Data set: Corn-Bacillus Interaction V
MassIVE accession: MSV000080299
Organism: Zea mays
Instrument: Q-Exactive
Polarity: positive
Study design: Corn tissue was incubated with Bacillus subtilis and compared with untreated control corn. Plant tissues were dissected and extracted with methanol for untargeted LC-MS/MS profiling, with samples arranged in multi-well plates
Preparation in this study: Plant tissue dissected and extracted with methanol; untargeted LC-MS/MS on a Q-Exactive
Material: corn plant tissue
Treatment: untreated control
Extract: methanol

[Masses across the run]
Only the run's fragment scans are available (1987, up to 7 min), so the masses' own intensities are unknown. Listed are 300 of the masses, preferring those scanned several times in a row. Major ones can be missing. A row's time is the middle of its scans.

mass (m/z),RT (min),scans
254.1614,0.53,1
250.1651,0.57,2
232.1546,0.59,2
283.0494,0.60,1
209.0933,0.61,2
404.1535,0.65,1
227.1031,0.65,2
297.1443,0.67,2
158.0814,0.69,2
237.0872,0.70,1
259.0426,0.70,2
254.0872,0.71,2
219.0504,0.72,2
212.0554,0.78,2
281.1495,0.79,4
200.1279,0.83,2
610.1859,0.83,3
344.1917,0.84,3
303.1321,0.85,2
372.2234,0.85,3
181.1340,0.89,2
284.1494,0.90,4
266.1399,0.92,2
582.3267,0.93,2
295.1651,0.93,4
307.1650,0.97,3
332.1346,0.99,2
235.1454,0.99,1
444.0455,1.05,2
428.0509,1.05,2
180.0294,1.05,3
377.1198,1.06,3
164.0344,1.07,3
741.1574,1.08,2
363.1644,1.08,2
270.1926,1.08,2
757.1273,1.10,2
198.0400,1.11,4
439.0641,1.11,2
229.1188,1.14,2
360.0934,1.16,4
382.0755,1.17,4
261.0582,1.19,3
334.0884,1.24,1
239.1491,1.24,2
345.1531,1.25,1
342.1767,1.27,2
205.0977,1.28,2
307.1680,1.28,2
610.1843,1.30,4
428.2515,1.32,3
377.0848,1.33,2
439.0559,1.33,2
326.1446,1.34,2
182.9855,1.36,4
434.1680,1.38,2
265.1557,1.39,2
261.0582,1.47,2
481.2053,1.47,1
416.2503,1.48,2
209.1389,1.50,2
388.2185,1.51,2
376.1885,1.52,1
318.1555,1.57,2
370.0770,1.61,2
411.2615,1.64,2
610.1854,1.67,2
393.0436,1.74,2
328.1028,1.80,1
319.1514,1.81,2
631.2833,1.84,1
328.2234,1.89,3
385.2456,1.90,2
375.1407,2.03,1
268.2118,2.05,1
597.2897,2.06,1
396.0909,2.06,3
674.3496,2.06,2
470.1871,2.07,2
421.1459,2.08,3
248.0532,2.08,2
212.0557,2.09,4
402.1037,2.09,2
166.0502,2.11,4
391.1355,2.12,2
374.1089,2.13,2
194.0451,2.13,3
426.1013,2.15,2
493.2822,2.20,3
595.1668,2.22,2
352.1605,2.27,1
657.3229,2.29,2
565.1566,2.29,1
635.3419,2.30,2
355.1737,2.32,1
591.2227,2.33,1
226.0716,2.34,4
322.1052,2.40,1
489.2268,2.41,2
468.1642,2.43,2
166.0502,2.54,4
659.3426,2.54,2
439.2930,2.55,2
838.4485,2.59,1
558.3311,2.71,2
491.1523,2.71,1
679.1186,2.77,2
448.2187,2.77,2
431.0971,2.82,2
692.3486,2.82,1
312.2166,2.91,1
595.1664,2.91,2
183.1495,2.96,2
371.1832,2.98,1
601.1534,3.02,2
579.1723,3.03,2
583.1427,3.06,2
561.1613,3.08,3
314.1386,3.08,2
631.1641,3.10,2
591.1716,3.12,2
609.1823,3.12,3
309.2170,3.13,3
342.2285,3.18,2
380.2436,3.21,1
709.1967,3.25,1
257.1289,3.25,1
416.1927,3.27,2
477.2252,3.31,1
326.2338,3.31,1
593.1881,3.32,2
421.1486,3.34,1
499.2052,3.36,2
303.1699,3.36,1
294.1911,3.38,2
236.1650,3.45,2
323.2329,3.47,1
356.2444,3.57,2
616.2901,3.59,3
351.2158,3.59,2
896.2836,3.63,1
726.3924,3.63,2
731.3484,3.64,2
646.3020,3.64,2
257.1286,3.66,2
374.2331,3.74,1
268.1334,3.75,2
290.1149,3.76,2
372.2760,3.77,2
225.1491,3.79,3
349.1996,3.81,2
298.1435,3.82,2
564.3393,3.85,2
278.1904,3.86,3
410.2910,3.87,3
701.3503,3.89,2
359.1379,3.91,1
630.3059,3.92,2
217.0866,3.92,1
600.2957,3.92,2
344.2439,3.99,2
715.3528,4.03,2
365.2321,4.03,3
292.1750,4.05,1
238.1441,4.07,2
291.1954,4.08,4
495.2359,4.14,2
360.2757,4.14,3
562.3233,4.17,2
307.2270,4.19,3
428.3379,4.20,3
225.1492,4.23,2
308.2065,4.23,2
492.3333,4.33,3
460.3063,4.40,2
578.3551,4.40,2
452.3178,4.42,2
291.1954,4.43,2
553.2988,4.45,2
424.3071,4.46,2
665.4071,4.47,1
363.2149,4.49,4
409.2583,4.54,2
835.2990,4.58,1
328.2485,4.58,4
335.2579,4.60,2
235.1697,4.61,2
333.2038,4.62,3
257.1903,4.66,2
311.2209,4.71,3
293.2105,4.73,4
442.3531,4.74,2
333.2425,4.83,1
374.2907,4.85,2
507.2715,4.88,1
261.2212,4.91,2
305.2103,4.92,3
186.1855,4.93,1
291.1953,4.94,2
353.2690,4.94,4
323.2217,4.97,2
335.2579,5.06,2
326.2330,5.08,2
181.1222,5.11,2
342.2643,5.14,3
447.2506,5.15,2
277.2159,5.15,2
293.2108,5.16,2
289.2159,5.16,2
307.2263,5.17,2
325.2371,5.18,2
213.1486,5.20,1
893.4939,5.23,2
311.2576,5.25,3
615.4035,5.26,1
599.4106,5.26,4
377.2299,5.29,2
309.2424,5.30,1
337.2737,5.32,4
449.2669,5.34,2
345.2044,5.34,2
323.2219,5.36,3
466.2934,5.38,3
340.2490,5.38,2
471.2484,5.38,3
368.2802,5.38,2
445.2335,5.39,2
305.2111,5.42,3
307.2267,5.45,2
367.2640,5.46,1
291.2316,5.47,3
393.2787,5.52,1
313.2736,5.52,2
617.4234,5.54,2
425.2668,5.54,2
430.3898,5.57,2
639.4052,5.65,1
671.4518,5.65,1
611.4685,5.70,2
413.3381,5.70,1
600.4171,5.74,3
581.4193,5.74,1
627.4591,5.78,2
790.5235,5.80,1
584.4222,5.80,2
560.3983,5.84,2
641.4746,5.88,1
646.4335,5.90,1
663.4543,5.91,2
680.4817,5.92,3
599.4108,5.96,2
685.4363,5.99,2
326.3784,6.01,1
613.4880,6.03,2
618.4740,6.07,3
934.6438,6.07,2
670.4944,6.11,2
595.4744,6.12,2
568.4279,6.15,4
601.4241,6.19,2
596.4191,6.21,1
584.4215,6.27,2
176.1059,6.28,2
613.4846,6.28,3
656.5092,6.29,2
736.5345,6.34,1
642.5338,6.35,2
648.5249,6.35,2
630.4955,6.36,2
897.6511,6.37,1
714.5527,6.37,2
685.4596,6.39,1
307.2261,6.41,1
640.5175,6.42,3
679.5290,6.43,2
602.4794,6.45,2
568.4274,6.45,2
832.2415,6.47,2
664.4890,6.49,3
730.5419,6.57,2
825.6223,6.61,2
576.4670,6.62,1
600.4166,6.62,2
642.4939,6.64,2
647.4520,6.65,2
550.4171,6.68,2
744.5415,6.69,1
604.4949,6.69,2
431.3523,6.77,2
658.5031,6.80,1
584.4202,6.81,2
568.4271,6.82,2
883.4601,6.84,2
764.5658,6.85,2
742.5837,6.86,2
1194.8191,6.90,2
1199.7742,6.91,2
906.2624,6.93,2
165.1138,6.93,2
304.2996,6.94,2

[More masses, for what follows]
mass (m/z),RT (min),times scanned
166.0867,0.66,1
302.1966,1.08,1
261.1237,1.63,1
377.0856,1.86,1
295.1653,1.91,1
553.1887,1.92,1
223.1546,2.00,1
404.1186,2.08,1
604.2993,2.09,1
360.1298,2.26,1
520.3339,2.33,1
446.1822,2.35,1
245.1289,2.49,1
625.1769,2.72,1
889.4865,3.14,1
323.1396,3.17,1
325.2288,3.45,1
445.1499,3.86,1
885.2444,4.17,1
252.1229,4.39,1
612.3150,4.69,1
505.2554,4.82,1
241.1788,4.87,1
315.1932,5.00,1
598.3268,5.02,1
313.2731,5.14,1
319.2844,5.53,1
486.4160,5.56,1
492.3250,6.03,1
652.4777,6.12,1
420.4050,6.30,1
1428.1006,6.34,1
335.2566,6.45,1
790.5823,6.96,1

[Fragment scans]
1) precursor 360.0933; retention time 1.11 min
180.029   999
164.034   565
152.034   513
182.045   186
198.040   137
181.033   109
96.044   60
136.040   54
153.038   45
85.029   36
Tentatively TRIBOA-glucoside, O=C1C(OC2OC(CO)C(O)C(O)C2O)Oc2cc(O)ccc2N1O or a related isomer (C14H17NO10, [M+H]+). (p = 0.54).
Annotated peaks:
- m/z 96.044 C5H6NO+
- m/z 136.040 C7H6NO2+
- m/z 152.034 C7H6NO3+
- m/z 164.034 C8H6NO3+
- m/z 180.029 C8H6NO4+
- m/z 182.045 C8H8NO4+
- m/z 198.040 C8H8NO5+

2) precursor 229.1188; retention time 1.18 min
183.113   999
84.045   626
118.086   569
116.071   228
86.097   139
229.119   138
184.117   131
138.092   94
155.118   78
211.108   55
[M+H]+ of Pyroglutamylvaline (C10H16N2O4); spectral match. O=C(O)C(NC(=O)C1CCC(=O)N1)C(C)C. Belongs to Organic acids and derivatives > Carboxylic acids and derivatives.
Annotated peaks:
- m/z 84.045 C4H6NO+
- m/z 86.097 C5H12N+
- m/z 116.071 C5H10NO2+
- m/z 118.086 C5H12NO2+
- m/z 138.092 C8H12NO+ (loss of C2H5NO3)
- m/z 155.118 C8H15N2O+ (loss of C2H2O3)
- m/z 183.113 C9H15N2O2+ (loss of CH2O2)
- m/z 211.108 C10H15N2O3+ (loss of H2O)
- m/z 229.119 C10H17N2O4+ precursor

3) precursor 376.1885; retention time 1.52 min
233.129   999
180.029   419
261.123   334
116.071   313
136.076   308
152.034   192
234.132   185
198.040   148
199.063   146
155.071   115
Tentatively Pro-Tyr-Pro, O=C(NC(Cc1ccc(O)cc1)C(=O)N1CCCC1C(=O)O)C1CCCN1 or a related isomer (C19H25N3O5, [M+H]+). (p = 0.51).
Annotated peaks:
- m/z 116.071 C5H10NO2+
- m/z 136.076 C8H10NO+
- m/z 152.034 C7H6NO3+
- m/z 155.071 C8H11O3+
- m/z 180.029 C8H6NO4+
- m/z 198.040 C8H8NO5+
- m/z 199.063 C12H9NO2+•
- m/z 233.129 C13H17N2O2+
- m/z 261.123 C14H17N2O3+
Chance of each structure for C19H25N3O5 [M+H]+:
- Pro-Tyr-Pro, O=C(NC(Cc1ccc(O)cc1)C(=O)N1CCCC1C(=O)O)C1CCCN1, p=35%
- Tyr-Pro-Pro, NC(Cc1ccc(O)cc1)C(=O)N1CCCC1C(=O)N1CCCC1C(=O)O, p=15%
- not listed, p=50%

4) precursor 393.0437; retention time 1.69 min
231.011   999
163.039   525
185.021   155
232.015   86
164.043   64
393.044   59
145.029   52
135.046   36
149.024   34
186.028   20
Tentatively 2-O-Caffeoylhydroxycitric acid, O=C(O)CC(O)(C(=O)O)C(OC(=O)C=Cc1ccc(O)c(O)c1)C(=O)O (C15H14O11, [M+Na]+). (p = 0.59).
Annotated peaks:
- m/z 145.029 C9H5O2+
- m/z 163.039 C9H7O3+
- m/z 185.021 C9H6NaO3+
- m/z 231.011 C6H8NaO8+
- m/z 393.044 C15H14NaO11+ precursor
Chance of each structure for C15H14O11 [M+Na]+:
- 2-O-Caffeoylhydroxycitric acid, O=C(O)CC(O)(C(=O)O)C(OC(=O)C=Cc1ccc(O)c(O)c1)C(=O)O, p=59%
- not listed, p=41%

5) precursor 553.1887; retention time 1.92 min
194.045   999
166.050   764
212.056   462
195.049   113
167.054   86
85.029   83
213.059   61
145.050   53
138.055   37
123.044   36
Tentatively DIBOA dihexose, COc1ccc2c(c1)OC(OC1OC(CO)C(O)C(OC3OC(CO)C(O)C(O)C3O)C1O)C(=O)N2O or a related isomer (C21H29NO15, [M+NH4]+). (p = 0.53). Likely class: Benzoxazines.
Annotated peaks:
- m/z 85.029 C4H5O2+
- m/z 145.050 C6H9O4+
- m/z 166.050 C8H8NO3+
- m/z 194.045 C9H8NO4+
- m/z 212.056 C9H10NO5+
Chance of each structure for C21H29NO15 [M+NH4]+:
- DIBOA dihexose, COc1ccc2c(c1)OC(OC1OC(CO)C(O)C(OC3OC(CO)C(O)C(O)C3O)C1O)C(=O)N2O, p=26%
- COc1ccc2c(c1)OC(OC1OC(CO)C(O)C(O)C1O)C(=O)N2OC1OC(CO)C(O)C(O)C1O, p=13%
- COc1ccc2c(c1)OC(OC1OC(COC3OC(CO)C(O)C(O)C3O)C(O)C(O)C1O)C(=O)N2O (in silico), p=5%
- COc1ccc2c(c1)OC(OC1OC(CO)C(OC3OC(CO)C(O)C(O)C3O)C(O)C1O)C(=O)N2O (in silico), p=3%
- DIMBOA + O-Hex-Hex, COc1ccc2c(c1)OC(OC1OC(CO)C(O)C(O)C1OC1OC(CO)C(O)C(O)C1O)C(=O)N2O (in silico), p=3%
- not listed, p=50%

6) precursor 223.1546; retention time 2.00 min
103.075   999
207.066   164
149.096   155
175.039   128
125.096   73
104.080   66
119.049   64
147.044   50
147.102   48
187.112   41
Tentatively Tetraglyme, COCCOCCOCCOCCOC (C10H22O5, [M+H]+). (p = 0.69). Likely class: Organooxygen compounds.
Annotated peaks:
- m/z 103.075 C5H11O2+
- m/z 125.096 C8H13O+
- m/z 147.102 C7H15O3+ (loss of C3H8O2)
Chance of each structure for C10H22O5 [M+H]+:
- Tetraglyme, COCCOCCOCCOCCOC, p=69%
- not listed, p=31%

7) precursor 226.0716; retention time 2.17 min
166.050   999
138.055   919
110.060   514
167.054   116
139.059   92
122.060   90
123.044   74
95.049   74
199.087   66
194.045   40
C10H11NO5, [M+H]+: HDMBOA or an isomer (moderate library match). COc1ccc2c(c1)OC(O)C(=O)N2OC.
Annotated peaks:
- m/z 110.060 C6H8NO+
- m/z 122.060 C7H8NO+
- m/z 138.055 C7H8NO2+ (loss of C3H4O3)
- m/z 166.050 C8H8NO3+ (loss of C2H4O2)

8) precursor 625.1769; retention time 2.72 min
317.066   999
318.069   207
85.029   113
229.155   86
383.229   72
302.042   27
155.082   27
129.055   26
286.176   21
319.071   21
Putatively isorhamnetin-3-O-rutinoside (C28H32O16, [M+H]+): OC1C(O)C(COC2OC(C)C(O)C(O)C2O)OC(Oc2c(-c3ccc(O)c(OC)c3)oc3cc(O)cc(O)c3c2=O)C1O The isomer Isorhamnetin 3-O-neohesperidoside (COc1cc(-c2oc3cc(O)cc(O)c3c(=O)c2OC2OC(CO)C(O)C(O)C2OC2OC(C)C(O)C(O)C2O)ccc1O) fits about as well.
Annotated peaks:
- m/z 85.029 C4H5O2+
- m/z 129.055 C6H9O3+
- m/z 317.066 C16H13O7+

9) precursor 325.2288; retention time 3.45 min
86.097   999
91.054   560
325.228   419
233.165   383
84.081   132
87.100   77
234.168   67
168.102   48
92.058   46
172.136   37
[M]+ of C21H29N2O, probably Denatonium, CC[N+](CC)(CC(=O)Nc1c(C)cccc1C)Cc1ccccc1. (p = 0.89). Likely class: Carboxylic acids and derivatives.
Annotated peaks:
- m/z 84.081 C5H10N+
- m/z 86.097 C5H12N+
- m/z 91.054 C7H7+ benzyl/tropylium
- m/z 233.165 C14H21N2O+ (loss of C7H8)
- m/z 325.228 C21H29N2O+ precursor
Chance of each structure for C21H29N2O [M]+:
- Denatonium, CC[N+](CC)(CC(=O)Nc1c(C)cccc1C)Cc1ccccc1, p=89%
- not listed, p=11%

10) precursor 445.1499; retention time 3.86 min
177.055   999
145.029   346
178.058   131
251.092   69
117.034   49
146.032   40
Tentatively Diferuloyl glycerol, COc1cc(C=CC(=O)OCC(O)COC(=O)C=Cc2ccc(O)c(OC)c2)ccc1O (C23H24O9, [M+H]+). (p = 0.61). Likely class: Cinnamic acids and derivatives.
Annotated peaks:
- m/z 117.034 C8H5O+
- m/z 145.029 C9H5O2+
- m/z 177.055 C10H9O3+
- m/z 251.092 C13H15O5+
Chance of each structure for C23H24O9 [M+H]+:
- Diferuloyl glycerol, COc1cc(C=CC(=O)OCC(O)COC(=O)C=Cc2ccc(O)c(OC)c2)ccc1O, p=61%
- 1,2-diferuloyl-glycerol, COc1cc(C=CC(=O)OCC(CO)OC(=O)C=Cc2ccc(O)c(OC)c2)ccc1O, p=26%
- not listed, p=13%

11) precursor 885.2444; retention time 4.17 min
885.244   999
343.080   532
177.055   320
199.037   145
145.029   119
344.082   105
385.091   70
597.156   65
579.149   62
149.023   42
Tentatively COc1cc(C=CC(=O)OCC2OC(COC(C)=O)(OC3OC(COC(C)=O)C(O)C(OC(C)=O)C3OC(C)=O)C(OC(=O)C=Cc3ccc(O)c(OC)c3)C2O)ccc1O or a related isomer (C40H46O21, [M+Na]+). (p = 0.53). Likely class: Carboxylic acids and derivatives.
Annotated peaks:
- m/z 145.029 C9H5O2+
- m/z 149.023 C8H5O3+
- m/z 177.055 C10H9O3+
- m/z 199.037 C10H8NaO3+
- m/z 343.080 C16H16NaO7+
- m/z 597.156 C28H30NaO13+
- m/z 885.244 C40H46NaO21+ precursor

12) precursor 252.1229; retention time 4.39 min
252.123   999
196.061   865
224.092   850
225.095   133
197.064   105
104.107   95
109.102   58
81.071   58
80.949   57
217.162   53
[M+H]+ of C13H17NO4, probably CCOC(=O)c1cc(C(=O)OCC)c(C)nc1C. (p = 0.72).
Annotated peaks:
- m/z 81.071 C6H9+
- m/z 104.107 C5H14NO+
- m/z 109.102 C8H13+
- m/z 196.061 C9H10NO4+ (loss of C4H8)
- m/z 224.092 C11H14NO4+ (loss of C2H4)
- m/z 252.123 C13H18NO4+ precursor
Chance of each structure for C13H17NO4 [M+H]+:
- CCOC(=O)c1cc(C(=O)OCC)c(C)nc1C, p=72%
- not listed, p=28%

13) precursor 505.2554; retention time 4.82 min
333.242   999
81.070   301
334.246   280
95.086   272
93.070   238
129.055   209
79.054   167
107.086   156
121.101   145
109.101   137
A weak lead: LPG 18:4, C24H41O9P, [M+H]+. (p = 0.50).
Annotated peaks:
- m/z 79.054 C6H7+
- m/z 81.070 C6H9+
- m/z 93.070 C7H9+
- m/z 95.086 C7H11+
- m/z 107.086 C8H11+
- m/z 109.101 C8H13+
- m/z 129.055 C6H9O3+
- m/z 333.242 C21H33O3+

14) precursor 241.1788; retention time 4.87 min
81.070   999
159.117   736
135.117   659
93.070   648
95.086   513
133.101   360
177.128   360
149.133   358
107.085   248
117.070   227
A weak lead: FA 12:2;O ethyl ester, C14H24O3, [M+H]+. (p = 0.57).
Annotated peaks:
- m/z 81.070 C6H9+
- m/z 93.070 C7H9+
- m/z 95.086 C7H11+
- m/z 107.085 C8H11+
- m/z 117.070 C9H9+
- m/z 135.117 C10H15+
- m/z 149.133 C11H17+ (loss of C3H8O3)
- m/z 159.117 C12H15+
- m/z 177.128 C12H17O+

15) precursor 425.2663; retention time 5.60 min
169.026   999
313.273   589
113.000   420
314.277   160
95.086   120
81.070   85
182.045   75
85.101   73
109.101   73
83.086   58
Tentatively CCCCCCCCCCCCCCCC(=O)OCC(O)COP(=O)(O)OC or a related isomer (C20H41O7P, [M+H]+). (p = 0.62). Likely class: Glycerophospholipids.
Annotated peaks:
- m/z 81.070 C6H9+
- m/z 83.086 C6H11+
- m/z 85.101 C6H13+
- m/z 95.086 C7H11+
- m/z 109.101 C8H13+
- m/z 113.000 CH6O4P+
- m/z 169.026 C4H10O5P+
- m/z 313.273 C19H37O3+

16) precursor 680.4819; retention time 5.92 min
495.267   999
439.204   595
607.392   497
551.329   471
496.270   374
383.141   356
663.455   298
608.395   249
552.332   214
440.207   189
[M+NH4]+ of C42H63O4P, probably Tris(2,4-di-tert-butylphenyl)phosphate, CC(C)(C)c1ccc(OP(=O)(Oc2ccc(C(C)(C)C)cc2C(C)(C)C)Oc2ccc(C(C)(C)C)cc2C(C)(C)C)c(C(C)(C)C)c1. (p = 0.86).
Annotated peaks:
- m/z 383.141 C22H24O4P+
- m/z 439.204 C26H32O4P+
- m/z 495.267 C30H40O4P+
- m/z 551.329 C34H48O4P+
- m/z 607.392 C38H56O4P+ (loss of C4H11N)
- m/z 663.455 C42H64O4P+ (loss of NH3)
Chance of each structure for C42H63O4P [M+NH4]+:
- Tris(2,4-di-tert-butylphenyl)phosphate, CC(C)(C)c1ccc(OP(=O)(Oc2ccc(C(C)(C)C)cc2C(C)(C)C)Oc2ccc(C(C)(C)C)cc2C(C)(C)C)c(C(C)(C)C)c1, p=86%
- not listed, p=14%

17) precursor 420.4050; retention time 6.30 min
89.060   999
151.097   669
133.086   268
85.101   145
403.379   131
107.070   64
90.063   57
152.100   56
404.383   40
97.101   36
Tentatively 2-[2-(2-octadecoxyethoxy)ethoxy]ethanol, CCCCCCCCCCCCCCCCCCOCCOCCOCCO or a related isomer (C24H50O4, [M+NH4]+). (p = 0.66). Likely class: Organooxygen compounds.
Annotated peaks:
- m/z 85.101 C6H13+
- m/z 107.070 C4H11O3+
- m/z 151.097 C6H15O4+
- m/z 403.379 C24H51O4+ (loss of NH3)

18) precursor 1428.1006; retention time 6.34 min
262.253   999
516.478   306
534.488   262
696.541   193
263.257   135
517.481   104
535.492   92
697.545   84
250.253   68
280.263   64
A weak lead: HexCer 34:2;O3, C40H75NO9, [2M+H]+. Another ion of the same compound would help confirm this. (p = 0.91).
Annotated peaks:
- m/z 250.253 C17H32N+
- m/z 262.253 C18H32N+
- m/z 280.263 C18H34NO+
- m/z 516.478 C34H62NO2+

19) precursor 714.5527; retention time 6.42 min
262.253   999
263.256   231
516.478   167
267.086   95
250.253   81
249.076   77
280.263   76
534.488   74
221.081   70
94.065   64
Comes out with scan 18, and together they fit one molecule, C40H75NO9, as [2M+H]+ there and [M+H]+ here. A weak lead: HexCer 34:2;O3, C40H75NO9, [M+H]+. A better scan would help confirm this. (p = 0.91).
Annotated peaks:
- m/z 94.065 C6H8N+
- m/z 221.081 C12H13O4+
- m/z 249.076 C13H13O5+
- m/z 250.253 C17H32N+
- m/z 262.253 C18H32N+
- m/z 267.086 C13H15O6+
- m/z 280.263 C18H34NO+
- m/z 516.478 C34H62NO2+
- m/z 534.488 C34H64NO3+

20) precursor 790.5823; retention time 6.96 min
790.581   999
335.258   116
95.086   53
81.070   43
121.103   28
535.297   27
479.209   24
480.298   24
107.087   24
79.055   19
A weak lead: HexCer 38:3;O3, C44H81NO9, [M+Na]+. Another ion of the same compound would help confirm this. (p = 0.67).
Annotated peaks:
- m/z 79.055 C6H7+
- m/z 81.070 C6H9+
- m/z 95.086 C7H11+
- m/z 107.087 C8H11+
- m/z 335.258 C21H35O3+
- m/z 480.298 C26H42NO7+
- m/z 790.581 C44H81NNaO9+ precursor

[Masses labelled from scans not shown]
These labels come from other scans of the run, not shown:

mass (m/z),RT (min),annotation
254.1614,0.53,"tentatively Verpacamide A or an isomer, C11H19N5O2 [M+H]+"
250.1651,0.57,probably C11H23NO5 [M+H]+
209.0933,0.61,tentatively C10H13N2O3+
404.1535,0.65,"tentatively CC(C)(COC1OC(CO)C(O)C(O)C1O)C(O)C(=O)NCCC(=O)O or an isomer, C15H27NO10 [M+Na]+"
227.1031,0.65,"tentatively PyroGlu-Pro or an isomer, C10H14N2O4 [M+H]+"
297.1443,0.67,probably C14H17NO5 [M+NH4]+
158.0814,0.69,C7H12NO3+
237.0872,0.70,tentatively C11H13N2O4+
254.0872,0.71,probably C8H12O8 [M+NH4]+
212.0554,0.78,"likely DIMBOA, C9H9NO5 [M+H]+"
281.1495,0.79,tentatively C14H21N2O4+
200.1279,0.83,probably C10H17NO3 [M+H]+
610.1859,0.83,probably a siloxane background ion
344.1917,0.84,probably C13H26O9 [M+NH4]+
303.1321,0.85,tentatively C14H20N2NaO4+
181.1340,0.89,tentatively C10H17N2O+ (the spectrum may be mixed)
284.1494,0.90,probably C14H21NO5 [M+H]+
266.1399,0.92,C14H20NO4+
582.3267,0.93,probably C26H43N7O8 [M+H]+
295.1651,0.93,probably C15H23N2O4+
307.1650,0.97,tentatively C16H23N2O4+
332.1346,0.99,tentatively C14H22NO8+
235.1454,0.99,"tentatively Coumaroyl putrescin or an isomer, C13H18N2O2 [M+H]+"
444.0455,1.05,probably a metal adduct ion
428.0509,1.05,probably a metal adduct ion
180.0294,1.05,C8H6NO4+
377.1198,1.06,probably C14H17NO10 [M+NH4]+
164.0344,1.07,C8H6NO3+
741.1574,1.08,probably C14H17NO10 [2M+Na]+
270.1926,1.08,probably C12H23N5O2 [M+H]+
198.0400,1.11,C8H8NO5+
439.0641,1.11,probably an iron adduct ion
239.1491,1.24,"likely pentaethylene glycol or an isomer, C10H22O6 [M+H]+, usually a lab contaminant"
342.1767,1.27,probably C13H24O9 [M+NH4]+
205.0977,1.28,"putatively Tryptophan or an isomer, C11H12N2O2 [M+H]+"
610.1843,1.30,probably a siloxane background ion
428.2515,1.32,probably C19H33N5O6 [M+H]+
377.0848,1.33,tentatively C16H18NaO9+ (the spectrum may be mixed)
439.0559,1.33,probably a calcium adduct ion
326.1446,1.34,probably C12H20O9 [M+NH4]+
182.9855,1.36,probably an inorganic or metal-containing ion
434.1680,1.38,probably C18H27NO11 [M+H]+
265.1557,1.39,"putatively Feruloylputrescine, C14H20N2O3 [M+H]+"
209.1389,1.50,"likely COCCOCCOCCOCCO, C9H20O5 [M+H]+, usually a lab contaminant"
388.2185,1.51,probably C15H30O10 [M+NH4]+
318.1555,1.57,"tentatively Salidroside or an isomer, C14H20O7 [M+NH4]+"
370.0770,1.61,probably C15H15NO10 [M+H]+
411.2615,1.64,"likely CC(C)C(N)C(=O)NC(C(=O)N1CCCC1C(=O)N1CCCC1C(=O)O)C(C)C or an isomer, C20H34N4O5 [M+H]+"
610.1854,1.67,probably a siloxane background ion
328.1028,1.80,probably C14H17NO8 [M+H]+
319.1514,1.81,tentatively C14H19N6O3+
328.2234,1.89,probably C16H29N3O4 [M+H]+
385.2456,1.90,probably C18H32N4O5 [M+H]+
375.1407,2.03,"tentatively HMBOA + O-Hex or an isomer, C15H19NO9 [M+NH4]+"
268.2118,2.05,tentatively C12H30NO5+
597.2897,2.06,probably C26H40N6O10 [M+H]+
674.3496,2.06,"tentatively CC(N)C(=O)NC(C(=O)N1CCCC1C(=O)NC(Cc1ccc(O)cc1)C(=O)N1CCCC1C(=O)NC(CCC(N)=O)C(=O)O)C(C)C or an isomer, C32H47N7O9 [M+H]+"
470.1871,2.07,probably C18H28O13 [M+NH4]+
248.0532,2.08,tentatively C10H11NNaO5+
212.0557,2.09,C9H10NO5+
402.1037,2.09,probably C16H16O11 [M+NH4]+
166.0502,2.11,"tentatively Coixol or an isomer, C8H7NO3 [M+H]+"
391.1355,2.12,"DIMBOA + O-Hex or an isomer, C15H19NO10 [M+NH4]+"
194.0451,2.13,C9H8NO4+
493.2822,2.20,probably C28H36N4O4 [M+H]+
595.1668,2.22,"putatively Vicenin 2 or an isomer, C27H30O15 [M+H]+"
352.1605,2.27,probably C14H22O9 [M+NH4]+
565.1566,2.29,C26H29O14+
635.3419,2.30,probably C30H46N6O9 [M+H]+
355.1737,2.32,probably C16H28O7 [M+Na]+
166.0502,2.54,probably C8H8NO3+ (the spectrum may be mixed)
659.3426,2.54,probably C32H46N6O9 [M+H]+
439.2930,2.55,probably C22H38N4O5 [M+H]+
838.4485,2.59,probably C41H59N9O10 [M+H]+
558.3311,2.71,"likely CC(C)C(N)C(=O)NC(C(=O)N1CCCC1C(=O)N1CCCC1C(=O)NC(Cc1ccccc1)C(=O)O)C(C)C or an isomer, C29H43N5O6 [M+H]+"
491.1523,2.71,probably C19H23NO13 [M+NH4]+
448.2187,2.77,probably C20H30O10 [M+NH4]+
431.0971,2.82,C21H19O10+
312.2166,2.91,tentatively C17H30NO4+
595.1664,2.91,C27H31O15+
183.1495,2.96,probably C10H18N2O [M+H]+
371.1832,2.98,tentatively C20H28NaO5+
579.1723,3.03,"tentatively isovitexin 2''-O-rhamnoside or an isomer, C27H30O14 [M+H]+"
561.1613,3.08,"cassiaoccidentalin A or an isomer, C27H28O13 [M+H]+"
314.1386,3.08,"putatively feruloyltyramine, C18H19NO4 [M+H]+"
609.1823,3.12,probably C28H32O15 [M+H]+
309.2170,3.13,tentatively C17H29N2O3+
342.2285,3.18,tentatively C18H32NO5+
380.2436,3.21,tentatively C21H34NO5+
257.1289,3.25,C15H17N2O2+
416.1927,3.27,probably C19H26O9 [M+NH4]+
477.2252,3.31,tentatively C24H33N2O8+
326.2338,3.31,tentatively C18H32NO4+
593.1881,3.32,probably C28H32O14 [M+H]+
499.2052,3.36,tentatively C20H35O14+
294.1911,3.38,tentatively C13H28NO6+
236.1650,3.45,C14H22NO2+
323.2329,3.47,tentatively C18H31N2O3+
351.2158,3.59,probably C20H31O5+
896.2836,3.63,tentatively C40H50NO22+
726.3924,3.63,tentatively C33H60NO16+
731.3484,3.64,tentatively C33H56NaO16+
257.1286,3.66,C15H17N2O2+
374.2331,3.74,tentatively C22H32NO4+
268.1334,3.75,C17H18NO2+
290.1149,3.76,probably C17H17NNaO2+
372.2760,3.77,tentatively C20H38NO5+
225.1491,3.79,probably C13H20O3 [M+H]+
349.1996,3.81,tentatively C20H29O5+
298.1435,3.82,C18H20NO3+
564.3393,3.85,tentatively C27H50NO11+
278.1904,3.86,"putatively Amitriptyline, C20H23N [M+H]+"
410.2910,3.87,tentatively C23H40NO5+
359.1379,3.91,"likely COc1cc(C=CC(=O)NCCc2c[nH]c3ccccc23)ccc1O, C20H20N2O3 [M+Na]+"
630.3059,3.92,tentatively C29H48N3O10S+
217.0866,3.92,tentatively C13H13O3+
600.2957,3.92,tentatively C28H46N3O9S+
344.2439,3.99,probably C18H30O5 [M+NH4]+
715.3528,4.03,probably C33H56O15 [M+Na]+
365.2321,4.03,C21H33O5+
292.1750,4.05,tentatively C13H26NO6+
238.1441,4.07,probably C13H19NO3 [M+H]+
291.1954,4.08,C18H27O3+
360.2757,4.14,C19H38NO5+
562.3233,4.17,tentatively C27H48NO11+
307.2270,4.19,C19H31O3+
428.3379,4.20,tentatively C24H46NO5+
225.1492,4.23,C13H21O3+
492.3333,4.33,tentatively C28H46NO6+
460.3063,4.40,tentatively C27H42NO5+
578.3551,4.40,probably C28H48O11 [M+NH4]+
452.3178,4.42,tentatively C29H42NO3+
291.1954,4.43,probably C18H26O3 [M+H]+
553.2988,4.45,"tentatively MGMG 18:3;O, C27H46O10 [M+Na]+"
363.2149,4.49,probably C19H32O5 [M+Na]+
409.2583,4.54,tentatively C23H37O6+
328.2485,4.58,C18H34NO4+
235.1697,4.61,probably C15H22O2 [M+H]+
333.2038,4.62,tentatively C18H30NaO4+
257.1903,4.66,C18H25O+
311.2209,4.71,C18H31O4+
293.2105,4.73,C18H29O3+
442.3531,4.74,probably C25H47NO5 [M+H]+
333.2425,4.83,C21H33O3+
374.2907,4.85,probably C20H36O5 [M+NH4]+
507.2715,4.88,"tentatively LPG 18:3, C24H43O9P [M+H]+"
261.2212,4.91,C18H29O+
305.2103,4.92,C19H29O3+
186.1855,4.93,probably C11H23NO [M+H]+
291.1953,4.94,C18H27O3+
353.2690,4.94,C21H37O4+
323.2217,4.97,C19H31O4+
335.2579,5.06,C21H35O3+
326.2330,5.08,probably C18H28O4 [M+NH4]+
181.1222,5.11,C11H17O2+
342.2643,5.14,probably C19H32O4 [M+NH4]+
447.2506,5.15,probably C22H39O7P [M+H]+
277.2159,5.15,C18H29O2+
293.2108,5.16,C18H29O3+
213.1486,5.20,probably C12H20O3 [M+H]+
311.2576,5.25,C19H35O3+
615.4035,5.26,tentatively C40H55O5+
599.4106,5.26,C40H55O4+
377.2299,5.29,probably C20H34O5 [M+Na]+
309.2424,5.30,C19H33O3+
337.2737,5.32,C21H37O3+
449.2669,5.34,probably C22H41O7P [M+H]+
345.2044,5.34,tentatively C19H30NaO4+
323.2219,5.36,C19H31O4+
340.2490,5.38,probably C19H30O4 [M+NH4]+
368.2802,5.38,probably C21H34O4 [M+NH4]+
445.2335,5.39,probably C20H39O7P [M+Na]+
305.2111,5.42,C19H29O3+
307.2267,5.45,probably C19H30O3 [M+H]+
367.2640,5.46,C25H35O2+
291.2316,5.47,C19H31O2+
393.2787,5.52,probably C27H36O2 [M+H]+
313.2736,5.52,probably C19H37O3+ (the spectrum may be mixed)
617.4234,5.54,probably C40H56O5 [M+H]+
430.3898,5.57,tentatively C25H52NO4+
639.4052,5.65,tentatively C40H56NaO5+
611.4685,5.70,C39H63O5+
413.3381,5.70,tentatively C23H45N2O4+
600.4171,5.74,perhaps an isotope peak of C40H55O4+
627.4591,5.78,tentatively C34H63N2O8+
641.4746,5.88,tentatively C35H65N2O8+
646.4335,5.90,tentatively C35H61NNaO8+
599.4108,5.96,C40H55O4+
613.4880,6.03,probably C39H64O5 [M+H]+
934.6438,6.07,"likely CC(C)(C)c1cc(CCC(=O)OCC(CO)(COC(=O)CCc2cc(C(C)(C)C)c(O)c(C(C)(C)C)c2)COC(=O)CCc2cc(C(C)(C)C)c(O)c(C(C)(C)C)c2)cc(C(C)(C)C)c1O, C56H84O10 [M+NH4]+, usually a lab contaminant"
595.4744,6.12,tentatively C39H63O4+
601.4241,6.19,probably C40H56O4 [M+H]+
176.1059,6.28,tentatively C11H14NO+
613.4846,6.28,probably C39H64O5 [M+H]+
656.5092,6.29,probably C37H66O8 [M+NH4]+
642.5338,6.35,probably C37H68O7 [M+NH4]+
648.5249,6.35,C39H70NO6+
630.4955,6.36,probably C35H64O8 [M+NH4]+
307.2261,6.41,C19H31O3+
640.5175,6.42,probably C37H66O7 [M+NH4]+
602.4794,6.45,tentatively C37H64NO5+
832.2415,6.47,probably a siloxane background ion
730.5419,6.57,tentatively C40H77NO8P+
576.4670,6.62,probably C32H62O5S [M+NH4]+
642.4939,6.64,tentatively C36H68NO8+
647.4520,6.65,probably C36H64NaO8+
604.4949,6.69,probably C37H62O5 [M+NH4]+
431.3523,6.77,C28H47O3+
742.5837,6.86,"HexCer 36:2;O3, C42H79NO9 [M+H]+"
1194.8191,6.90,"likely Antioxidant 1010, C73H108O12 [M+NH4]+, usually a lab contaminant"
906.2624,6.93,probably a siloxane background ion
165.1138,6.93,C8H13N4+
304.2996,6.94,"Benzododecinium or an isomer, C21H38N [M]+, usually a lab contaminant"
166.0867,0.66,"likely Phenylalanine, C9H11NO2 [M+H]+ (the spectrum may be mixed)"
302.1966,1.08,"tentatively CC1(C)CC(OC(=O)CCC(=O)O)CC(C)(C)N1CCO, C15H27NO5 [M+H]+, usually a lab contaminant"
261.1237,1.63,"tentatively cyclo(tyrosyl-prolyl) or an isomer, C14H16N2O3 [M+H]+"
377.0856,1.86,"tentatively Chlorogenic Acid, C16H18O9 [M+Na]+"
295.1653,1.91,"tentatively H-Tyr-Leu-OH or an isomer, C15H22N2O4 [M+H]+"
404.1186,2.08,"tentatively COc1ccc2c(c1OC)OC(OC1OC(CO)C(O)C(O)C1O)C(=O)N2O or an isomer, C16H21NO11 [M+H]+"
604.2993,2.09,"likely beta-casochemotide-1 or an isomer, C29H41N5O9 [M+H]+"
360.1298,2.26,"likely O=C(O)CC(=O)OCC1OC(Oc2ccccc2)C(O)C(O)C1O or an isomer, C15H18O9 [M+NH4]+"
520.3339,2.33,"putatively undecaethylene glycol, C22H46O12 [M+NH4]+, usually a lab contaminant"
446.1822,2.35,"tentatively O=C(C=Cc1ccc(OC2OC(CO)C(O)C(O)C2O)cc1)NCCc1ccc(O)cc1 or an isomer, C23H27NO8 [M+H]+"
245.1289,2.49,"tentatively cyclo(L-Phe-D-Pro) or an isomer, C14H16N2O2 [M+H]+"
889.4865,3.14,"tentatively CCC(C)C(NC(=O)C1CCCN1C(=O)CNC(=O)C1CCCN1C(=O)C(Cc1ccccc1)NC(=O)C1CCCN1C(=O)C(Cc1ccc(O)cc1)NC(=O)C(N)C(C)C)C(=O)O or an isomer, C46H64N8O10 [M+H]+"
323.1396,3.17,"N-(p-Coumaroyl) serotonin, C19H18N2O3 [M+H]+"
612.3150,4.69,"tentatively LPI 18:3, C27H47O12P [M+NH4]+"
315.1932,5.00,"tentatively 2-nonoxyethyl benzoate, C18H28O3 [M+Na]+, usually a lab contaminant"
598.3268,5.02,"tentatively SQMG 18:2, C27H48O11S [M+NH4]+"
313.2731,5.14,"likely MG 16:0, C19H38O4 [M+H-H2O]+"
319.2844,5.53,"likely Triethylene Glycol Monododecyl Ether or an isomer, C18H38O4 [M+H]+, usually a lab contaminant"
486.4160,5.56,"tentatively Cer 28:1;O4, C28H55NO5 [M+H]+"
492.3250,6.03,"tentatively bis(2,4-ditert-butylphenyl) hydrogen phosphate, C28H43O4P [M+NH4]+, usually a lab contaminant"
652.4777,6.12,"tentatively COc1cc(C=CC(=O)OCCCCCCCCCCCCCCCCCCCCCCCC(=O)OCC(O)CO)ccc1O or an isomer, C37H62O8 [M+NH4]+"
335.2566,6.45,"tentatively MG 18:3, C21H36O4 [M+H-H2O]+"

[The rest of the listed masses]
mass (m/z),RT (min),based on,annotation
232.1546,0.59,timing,probably [M+H-H2O]+ of the molecule that gives 250.1651 (C11H23NO5)
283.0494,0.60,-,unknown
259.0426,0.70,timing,probably [M+Na]+ of the molecule that gives 254.0872 (C8H12O8)
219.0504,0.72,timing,probably [M+H-H2O]+ of the molecule that gives 254.0872 (C8H12O8)
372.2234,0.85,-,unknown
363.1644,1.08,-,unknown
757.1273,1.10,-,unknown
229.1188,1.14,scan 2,"putatively Pyroglutamylvaline, C10H16N2O4 [M+H]+"
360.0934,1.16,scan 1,"tentatively TRIBOA-glucoside or an isomer, C14H17NO10 [M+H]+"
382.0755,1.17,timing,probably [M+Na]+ of the molecule that gives 360.0934 (tentatively TRIBOA-glucoside or an isomer)
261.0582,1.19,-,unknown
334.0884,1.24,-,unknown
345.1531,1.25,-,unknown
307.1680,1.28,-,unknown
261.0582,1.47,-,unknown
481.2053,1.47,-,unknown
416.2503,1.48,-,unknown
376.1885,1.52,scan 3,"tentatively Pro-Tyr-Pro or an isomer, C19H25N3O5 [M+H]+"
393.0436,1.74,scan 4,"tentatively 2-O-Caffeoylhydroxycitric acid, C15H14O11 [M+Na]+"
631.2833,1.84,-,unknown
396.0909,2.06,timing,probably [M+Na]+ of the molecule that gives 391.1355 (DIMBOA + O-Hex or an isomer)
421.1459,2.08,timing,probably [M+NH4]+ of the molecule that gives 404.1186 (C16H21NO11)
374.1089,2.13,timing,probably [M+H]+ of the molecule that gives 391.1355 (DIMBOA + O-Hex or an isomer)
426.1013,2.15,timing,probably [M+Na]+ of the molecule that gives 404.1186 (C16H21NO11)
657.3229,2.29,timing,probably [M+Na]+ of the molecule that gives 635.3419 (C30H46N6O9)
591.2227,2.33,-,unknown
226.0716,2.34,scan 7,"tentatively HDMBOA or an isomer, C10H11NO5 [M+H]+"
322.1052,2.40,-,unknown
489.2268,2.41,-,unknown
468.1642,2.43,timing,probably [M+Na]+ of the molecule that gives 446.1822 (C23H27NO8)
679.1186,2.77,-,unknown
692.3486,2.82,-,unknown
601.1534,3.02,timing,probably [M+Na]+ of the molecule that gives 579.1723 (tentatively isovitexin 2''-O-rhamnoside or an isomer)
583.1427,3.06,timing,probably [M+Na]+ of the molecule that gives 561.1613 (cassiaoccidentalin A or an isomer)
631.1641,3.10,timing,probably [M+Na]+ of the molecule that gives 609.1823 (C28H32O15)
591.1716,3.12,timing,probably [M+H-H2O]+ of the molecule that gives 609.1823 (C28H32O15)
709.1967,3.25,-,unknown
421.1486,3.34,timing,probably [M+Na]+ of the molecule that gives 416.1927 (C19H26O9)
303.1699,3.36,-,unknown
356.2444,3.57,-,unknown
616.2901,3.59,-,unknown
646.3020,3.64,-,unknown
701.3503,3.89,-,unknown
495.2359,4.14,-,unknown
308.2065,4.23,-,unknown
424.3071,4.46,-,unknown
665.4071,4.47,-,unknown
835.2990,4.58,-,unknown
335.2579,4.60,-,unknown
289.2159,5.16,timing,probably [M+H-2H2O]+ of the molecule that gives 342.2643 (C19H32O4)
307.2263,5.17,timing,probably [M+H-H2O]+ of the molecule that gives 342.2643 (C19H32O4)
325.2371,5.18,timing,probably [M+H]+ of the molecule that gives 342.2643 (C19H32O4)
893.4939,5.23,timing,probably [2M+H]+ of the molecule that gives 447.2506 (C22H39O7P)
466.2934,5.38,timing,probably [M+NH4]+ of the molecule that gives 449.2669 (C22H41O7P)
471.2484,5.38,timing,probably [M+Na]+ of the molecule that gives 449.2669 (C22H41O7P)
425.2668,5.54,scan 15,"tentatively CCCCCCCCCCCCCCCC(=O)OCC(O)COP(=O)(O)OC or an isomer, C20H41O7P [M+H]+"
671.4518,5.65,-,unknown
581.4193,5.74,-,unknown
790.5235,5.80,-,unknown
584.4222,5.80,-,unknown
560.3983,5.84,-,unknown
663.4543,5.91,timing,"probably [M+H]+ of the molecule that gives 680.4817 (likely Tris(2,4-di-tert-butylphenyl)phosphate), usually a lab contaminant"
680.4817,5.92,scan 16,"likely Tris(2,4-di-tert-butylphenyl)phosphate, C42H63O4P [M+NH4]+, usually a lab contaminant"
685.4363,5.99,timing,"probably [M+Na]+ of the molecule that gives 680.4817 (likely Tris(2,4-di-tert-butylphenyl)phosphate), usually a lab contaminant"
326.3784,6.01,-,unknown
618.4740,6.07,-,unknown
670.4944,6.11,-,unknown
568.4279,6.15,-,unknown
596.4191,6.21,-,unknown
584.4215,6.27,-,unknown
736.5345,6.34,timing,probably [M+Na]+ of the molecule that gives 714.5527 (tentatively HexCer 34:2;O3)
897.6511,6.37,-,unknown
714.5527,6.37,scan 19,"tentatively HexCer 34:2;O3, C40H75NO9 [M+H]+"
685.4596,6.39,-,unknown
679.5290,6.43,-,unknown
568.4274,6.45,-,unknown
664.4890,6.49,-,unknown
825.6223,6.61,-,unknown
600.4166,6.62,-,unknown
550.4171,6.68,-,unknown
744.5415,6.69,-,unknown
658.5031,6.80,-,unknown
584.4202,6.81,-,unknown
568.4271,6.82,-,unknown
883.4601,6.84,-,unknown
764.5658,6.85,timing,probably [M+Na]+ of the molecule that gives 742.5837 (HexCer 36:2;O3)
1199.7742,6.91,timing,"probably [M+Na]+ of the molecule that gives 1194.8191 (likely Antioxidant 1010), usually a lab contaminant"
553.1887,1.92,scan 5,"tentatively DIBOA dihexose or an isomer, C21H29NO15 [M+NH4]+"
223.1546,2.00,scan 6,"tentatively Tetraglyme, C10H22O5 [M+H]+, usually a lab contaminant"
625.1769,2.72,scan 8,"putatively isorhamnetin-3-O-rutinoside or an isomer, C28H32O16 [M+H]+"
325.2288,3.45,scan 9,"likely Denatonium, C21H29N2O [M]+, usually a lab contaminant"
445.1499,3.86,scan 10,"tentatively Diferuloyl glycerol, C23H24O9 [M+H]+"
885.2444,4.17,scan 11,"tentatively COc1cc(C=CC(=O)OCC2OC(COC(C)=O)(OC3OC(COC(C)=O)C(O)C(OC(C)=O)C3OC(C)=O)C(OC(=O)C=Cc3ccc(O)c(OC)c3)C2O)ccc1O or an isomer, C40H46O21 [M+Na]+"
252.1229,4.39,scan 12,"likely CCOC(=O)c1cc(C(=O)OCC)c(C)nc1C, C13H17NO4 [M+H]+"
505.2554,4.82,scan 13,"tentatively LPG 18:4, C24H41O9P [M+H]+"
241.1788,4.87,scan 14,"tentatively FA 12:2;O ethyl ester, C14H24O3 [M+H]+"
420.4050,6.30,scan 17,"tentatively 2-[2-(2-octadecoxyethoxy)ethoxy]ethanol or an isomer, C24H50O4 [M+NH4]+, usually a lab contaminant"
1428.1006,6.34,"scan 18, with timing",probably [2M+H]+ of the molecule that gives 714.5527 (tentatively HexCer 34:2;O3)
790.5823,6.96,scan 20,"tentatively HexCer 38:3;O3, C44H81NO9 [M+Na]+"

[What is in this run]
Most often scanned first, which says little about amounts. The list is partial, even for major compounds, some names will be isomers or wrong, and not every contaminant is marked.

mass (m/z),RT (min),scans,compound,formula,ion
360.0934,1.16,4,tentatively TRIBOA-glucoside or an isomer,C14H17NO10,[M+H]+
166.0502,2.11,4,tentatively Coixol or an isomer,C8H7NO3,[M+H]+
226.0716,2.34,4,tentatively HDMBOA or an isomer,C10H11NO5,[M+H]+
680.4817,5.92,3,"likely Tris(2,4-di-tert-butylphenyl)phosphate, usually a lab contaminant",C42H63O4P,[M+NH4]+
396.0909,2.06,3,DIMBOA + O-Hex or an isomer,C15H19NO10,probably [M+Na]+
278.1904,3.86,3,putatively Amitriptyline,C20H23N,[M+H]+
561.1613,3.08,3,cassiaoccidentalin A or an isomer,C27H28O13,[M+H]+
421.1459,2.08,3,tentatively COc1ccc2c(c1OC)OC(OC1OC(CO)C(O)C(O)C1O)C(=O)N2O or an isomer,C16H21NO11,probably [M+NH4]+
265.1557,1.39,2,putatively Feruloylputrescine,C14H20N2O3,[M+H]+
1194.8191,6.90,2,"likely Antioxidant 1010, usually a lab contaminant",C73H108O12,[M+NH4]+
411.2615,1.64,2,likely CC(C)C(N)C(=O)NC(C(=O)N1CCCC1C(=O)N1CCCC1C(=O)O)C(C)C or an isomer,C20H34N4O5,[M+H]+
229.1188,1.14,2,putatively Pyroglutamylvaline,C10H16N2O4,[M+H]+
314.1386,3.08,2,putatively feruloyltyramine,C18H19NO4,[M+H]+
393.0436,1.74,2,tentatively 2-O-Caffeoylhydroxycitric acid,C15H14O11,[M+Na]+
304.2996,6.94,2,"Benzododecinium or an isomer, usually a lab contaminant",C21H38N,[M]+
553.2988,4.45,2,tentatively MGMG 18:3;O,C27H46O10,[M+Na]+
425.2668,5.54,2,tentatively CCCCCCCCCCCCCCCC(=O)OCC(O)COP(=O)(O)OC or an isomer,C20H41O7P,[M+H]+
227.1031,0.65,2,tentatively PyroGlu-Pro or an isomer,C10H14N2O4,[M+H]+
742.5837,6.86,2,HexCer 36:2;O3,C42H79NO9,[M+H]+
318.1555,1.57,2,tentatively Salidroside or an isomer,C14H20O7,[M+NH4]+
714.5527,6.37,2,tentatively HexCer 34:2;O3,C40H75NO9,[M+H]+
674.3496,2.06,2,tentatively CC(N)C(=O)NC(C(=O)N1CCCC1C(=O)NC(Cc1ccc(O)cc1)C(=O)N1CCCC1C(=O)NC(CCC(N)=O)C(=O)O)C(C)C or an isomer,C32H47N7O9,[M+H]+
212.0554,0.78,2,likely DIMBOA,C9H9NO5,[M+H]+
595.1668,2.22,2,putatively Vicenin 2 or an isomer,C27H30O15,[M+H]+
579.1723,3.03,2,tentatively isovitexin 2''-O-rhamnoside or an isomer,C27H30O14,[M+H]+
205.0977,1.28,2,putatively Tryptophan or an isomer,C11H12N2O2,[M+H]+
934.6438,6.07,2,"likely CC(C)(C)c1cc(CCC(=O)OCC(CO)(COC(=O)CCc2cc(C(C)(C)C)c(O)c(C(C)(C)C)c2)COC(=O)CCc2cc(C(C)(C)C)c(O)c(C(C)(C)C)c2)cc(C(C)(C)C)c1O, usually a lab contaminant",C56H84O10,[M+NH4]+
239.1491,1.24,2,"likely pentaethylene glycol or an isomer, usually a lab contaminant",C10H22O6,[M+H]+
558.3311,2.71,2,likely CC(C)C(N)C(=O)NC(C(=O)N1CCCC1C(=O)N1CCCC1C(=O)NC(Cc1ccccc1)C(=O)O)C(C)C or an isomer,C29H43N5O6,[M+H]+
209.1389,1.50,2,"likely COCCOCCOCCOCCO, usually a lab contaminant",C9H20O5,[M+H]+
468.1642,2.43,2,tentatively O=C(C=Cc1ccc(OC2OC(CO)C(O)C(O)C2O)cc1)NCCc1ccc(O)cc1 or an isomer,C23H27NO8,probably [M+Na]+
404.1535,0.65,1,tentatively CC(C)(COC1OC(CO)C(O)C(O)C1O)C(O)C(=O)NCCC(=O)O or an isomer,C15H27NO10,[M+Na]+
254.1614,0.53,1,tentatively Verpacamide A or an isomer,C11H19N5O2,[M+H]+
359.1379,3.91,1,likely COc1cc(C=CC(=O)NCCc2c[nH]c3ccccc23)ccc1O,C20H20N2O3,[M+Na]+
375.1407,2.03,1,tentatively HMBOA + O-Hex or an isomer,C15H19NO9,[M+NH4]+
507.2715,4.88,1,tentatively LPG 18:3,C24H43O9P,[M+H]+
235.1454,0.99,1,tentatively Coumaroyl putrescin or an isomer,C13H18N2O2,[M+H]+
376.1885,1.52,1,tentatively Pro-Tyr-Pro or an isomer,C19H25N3O5,[M+H]+
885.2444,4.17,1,tentatively COc1cc(C=CC(=O)OCC2OC(COC(C)=O)(OC3OC(COC(C)=O)C(O)C(OC(C)=O)C3OC(C)=O)C(OC(=O)C=Cc3ccc(O)c(OC)c3)C2O)ccc1O or an isomer,C40H46O21,[M+Na]+
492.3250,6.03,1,"tentatively bis(2,4-ditert-butylphenyl) hydrogen phosphate, usually a lab contaminant",C28H43O4P,[M+NH4]+
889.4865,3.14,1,tentatively CCC(C)C(NC(=O)C1CCCN1C(=O)CNC(=O)C1CCCN1C(=O)C(Cc1ccccc1)NC(=O)C1CCCN1C(=O)C(Cc1ccc(O)cc1)NC(=O)C(N)C(C)C)C(=O)O or an isomer,C46H64N8O10,[M+H]+
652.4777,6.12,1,tentatively COc1cc(C=CC(=O)OCCCCCCCCCCCCCCCCCCCCCCCC(=O)OCC(O)CO)ccc1O or an isomer,C37H62O8,[M+NH4]+
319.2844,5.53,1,"likely Triethylene Glycol Monododecyl Ether or an isomer, usually a lab contaminant",C18H38O4,[M+H]+
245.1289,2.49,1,tentatively cyclo(L-Phe-D-Pro) or an isomer,C14H16N2O2,[M+H]+
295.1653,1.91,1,tentatively H-Tyr-Leu-OH or an isomer,C15H22N2O4,[M+H]+
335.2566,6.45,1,tentatively MG 18:3,C21H36O4,[M+H-H2O]+
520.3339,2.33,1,"putatively undecaethylene glycol, usually a lab contaminant",C22H46O12,[M+NH4]+
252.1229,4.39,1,likely CCOC(=O)c1cc(C(=O)OCC)c(C)nc1C,C13H17NO4,[M+H]+
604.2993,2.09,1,likely beta-casochemotide-1 or an isomer,C29H41N5O9,[M+H]+
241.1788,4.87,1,tentatively FA 12:2;O ethyl ester,C14H24O3,[M+H]+
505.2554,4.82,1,tentatively LPG 18:4,C24H41O9P,[M+H]+
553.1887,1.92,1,tentatively DIBOA dihexose or an isomer,C21H29NO15,[M+NH4]+
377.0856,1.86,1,tentatively Chlorogenic Acid,C16H18O9,[M+Na]+
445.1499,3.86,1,tentatively Diferuloyl glycerol,C23H24O9,[M+H]+
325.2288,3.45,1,"likely Denatonium, usually a lab contaminant",C21H29N2O,[M]+
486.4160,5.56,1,tentatively Cer 28:1;O4,C28H55NO5,[M+H]+
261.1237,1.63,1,tentatively cyclo(tyrosyl-prolyl) or an isomer,C14H16N2O3,[M+H]+
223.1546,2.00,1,"tentatively Tetraglyme, usually a lab contaminant",C10H22O5,[M+H]+
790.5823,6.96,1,tentatively HexCer 38:3;O3,C44H81NO9,[M+Na]+
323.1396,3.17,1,N-(p-Coumaroyl) serotonin,C19H18N2O3,[M+H]+
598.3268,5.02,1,tentatively SQMG 18:2,C27H48O11S,[M+NH4]+
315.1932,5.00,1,"tentatively 2-nonoxyethyl benzoate, usually a lab contaminant",C18H28O3,[M+Na]+
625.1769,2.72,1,putatively isorhamnetin-3-O-rutinoside or an isomer,C28H32O16,[M+H]+
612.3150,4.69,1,tentatively LPI 18:3,C27H47O12P,[M+NH4]+
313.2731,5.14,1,likely MG 16:0,C19H38O4,[M+H-H2O]+
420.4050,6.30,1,"tentatively 2-[2-(2-octadecoxyethoxy)ethoxy]ethanol or an isomer, usually a lab contaminant",C24H50O4,[M+NH4]+
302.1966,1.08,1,"tentatively CC1(C)CC(OC(=O)CCC(=O)O)CC(C)(C)N1CCO, usually a lab contaminant",C15H27NO5,[M+H]+
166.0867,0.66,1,likely Phenylalanine (the spectrum may be mixed),C9H11NO2,[M+H]+
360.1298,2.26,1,likely O=C(O)CC(=O)OCC1OC(Oc2ccccc2)C(O)C(O)C1O or an isomer,C15H18O9,[M+NH4]+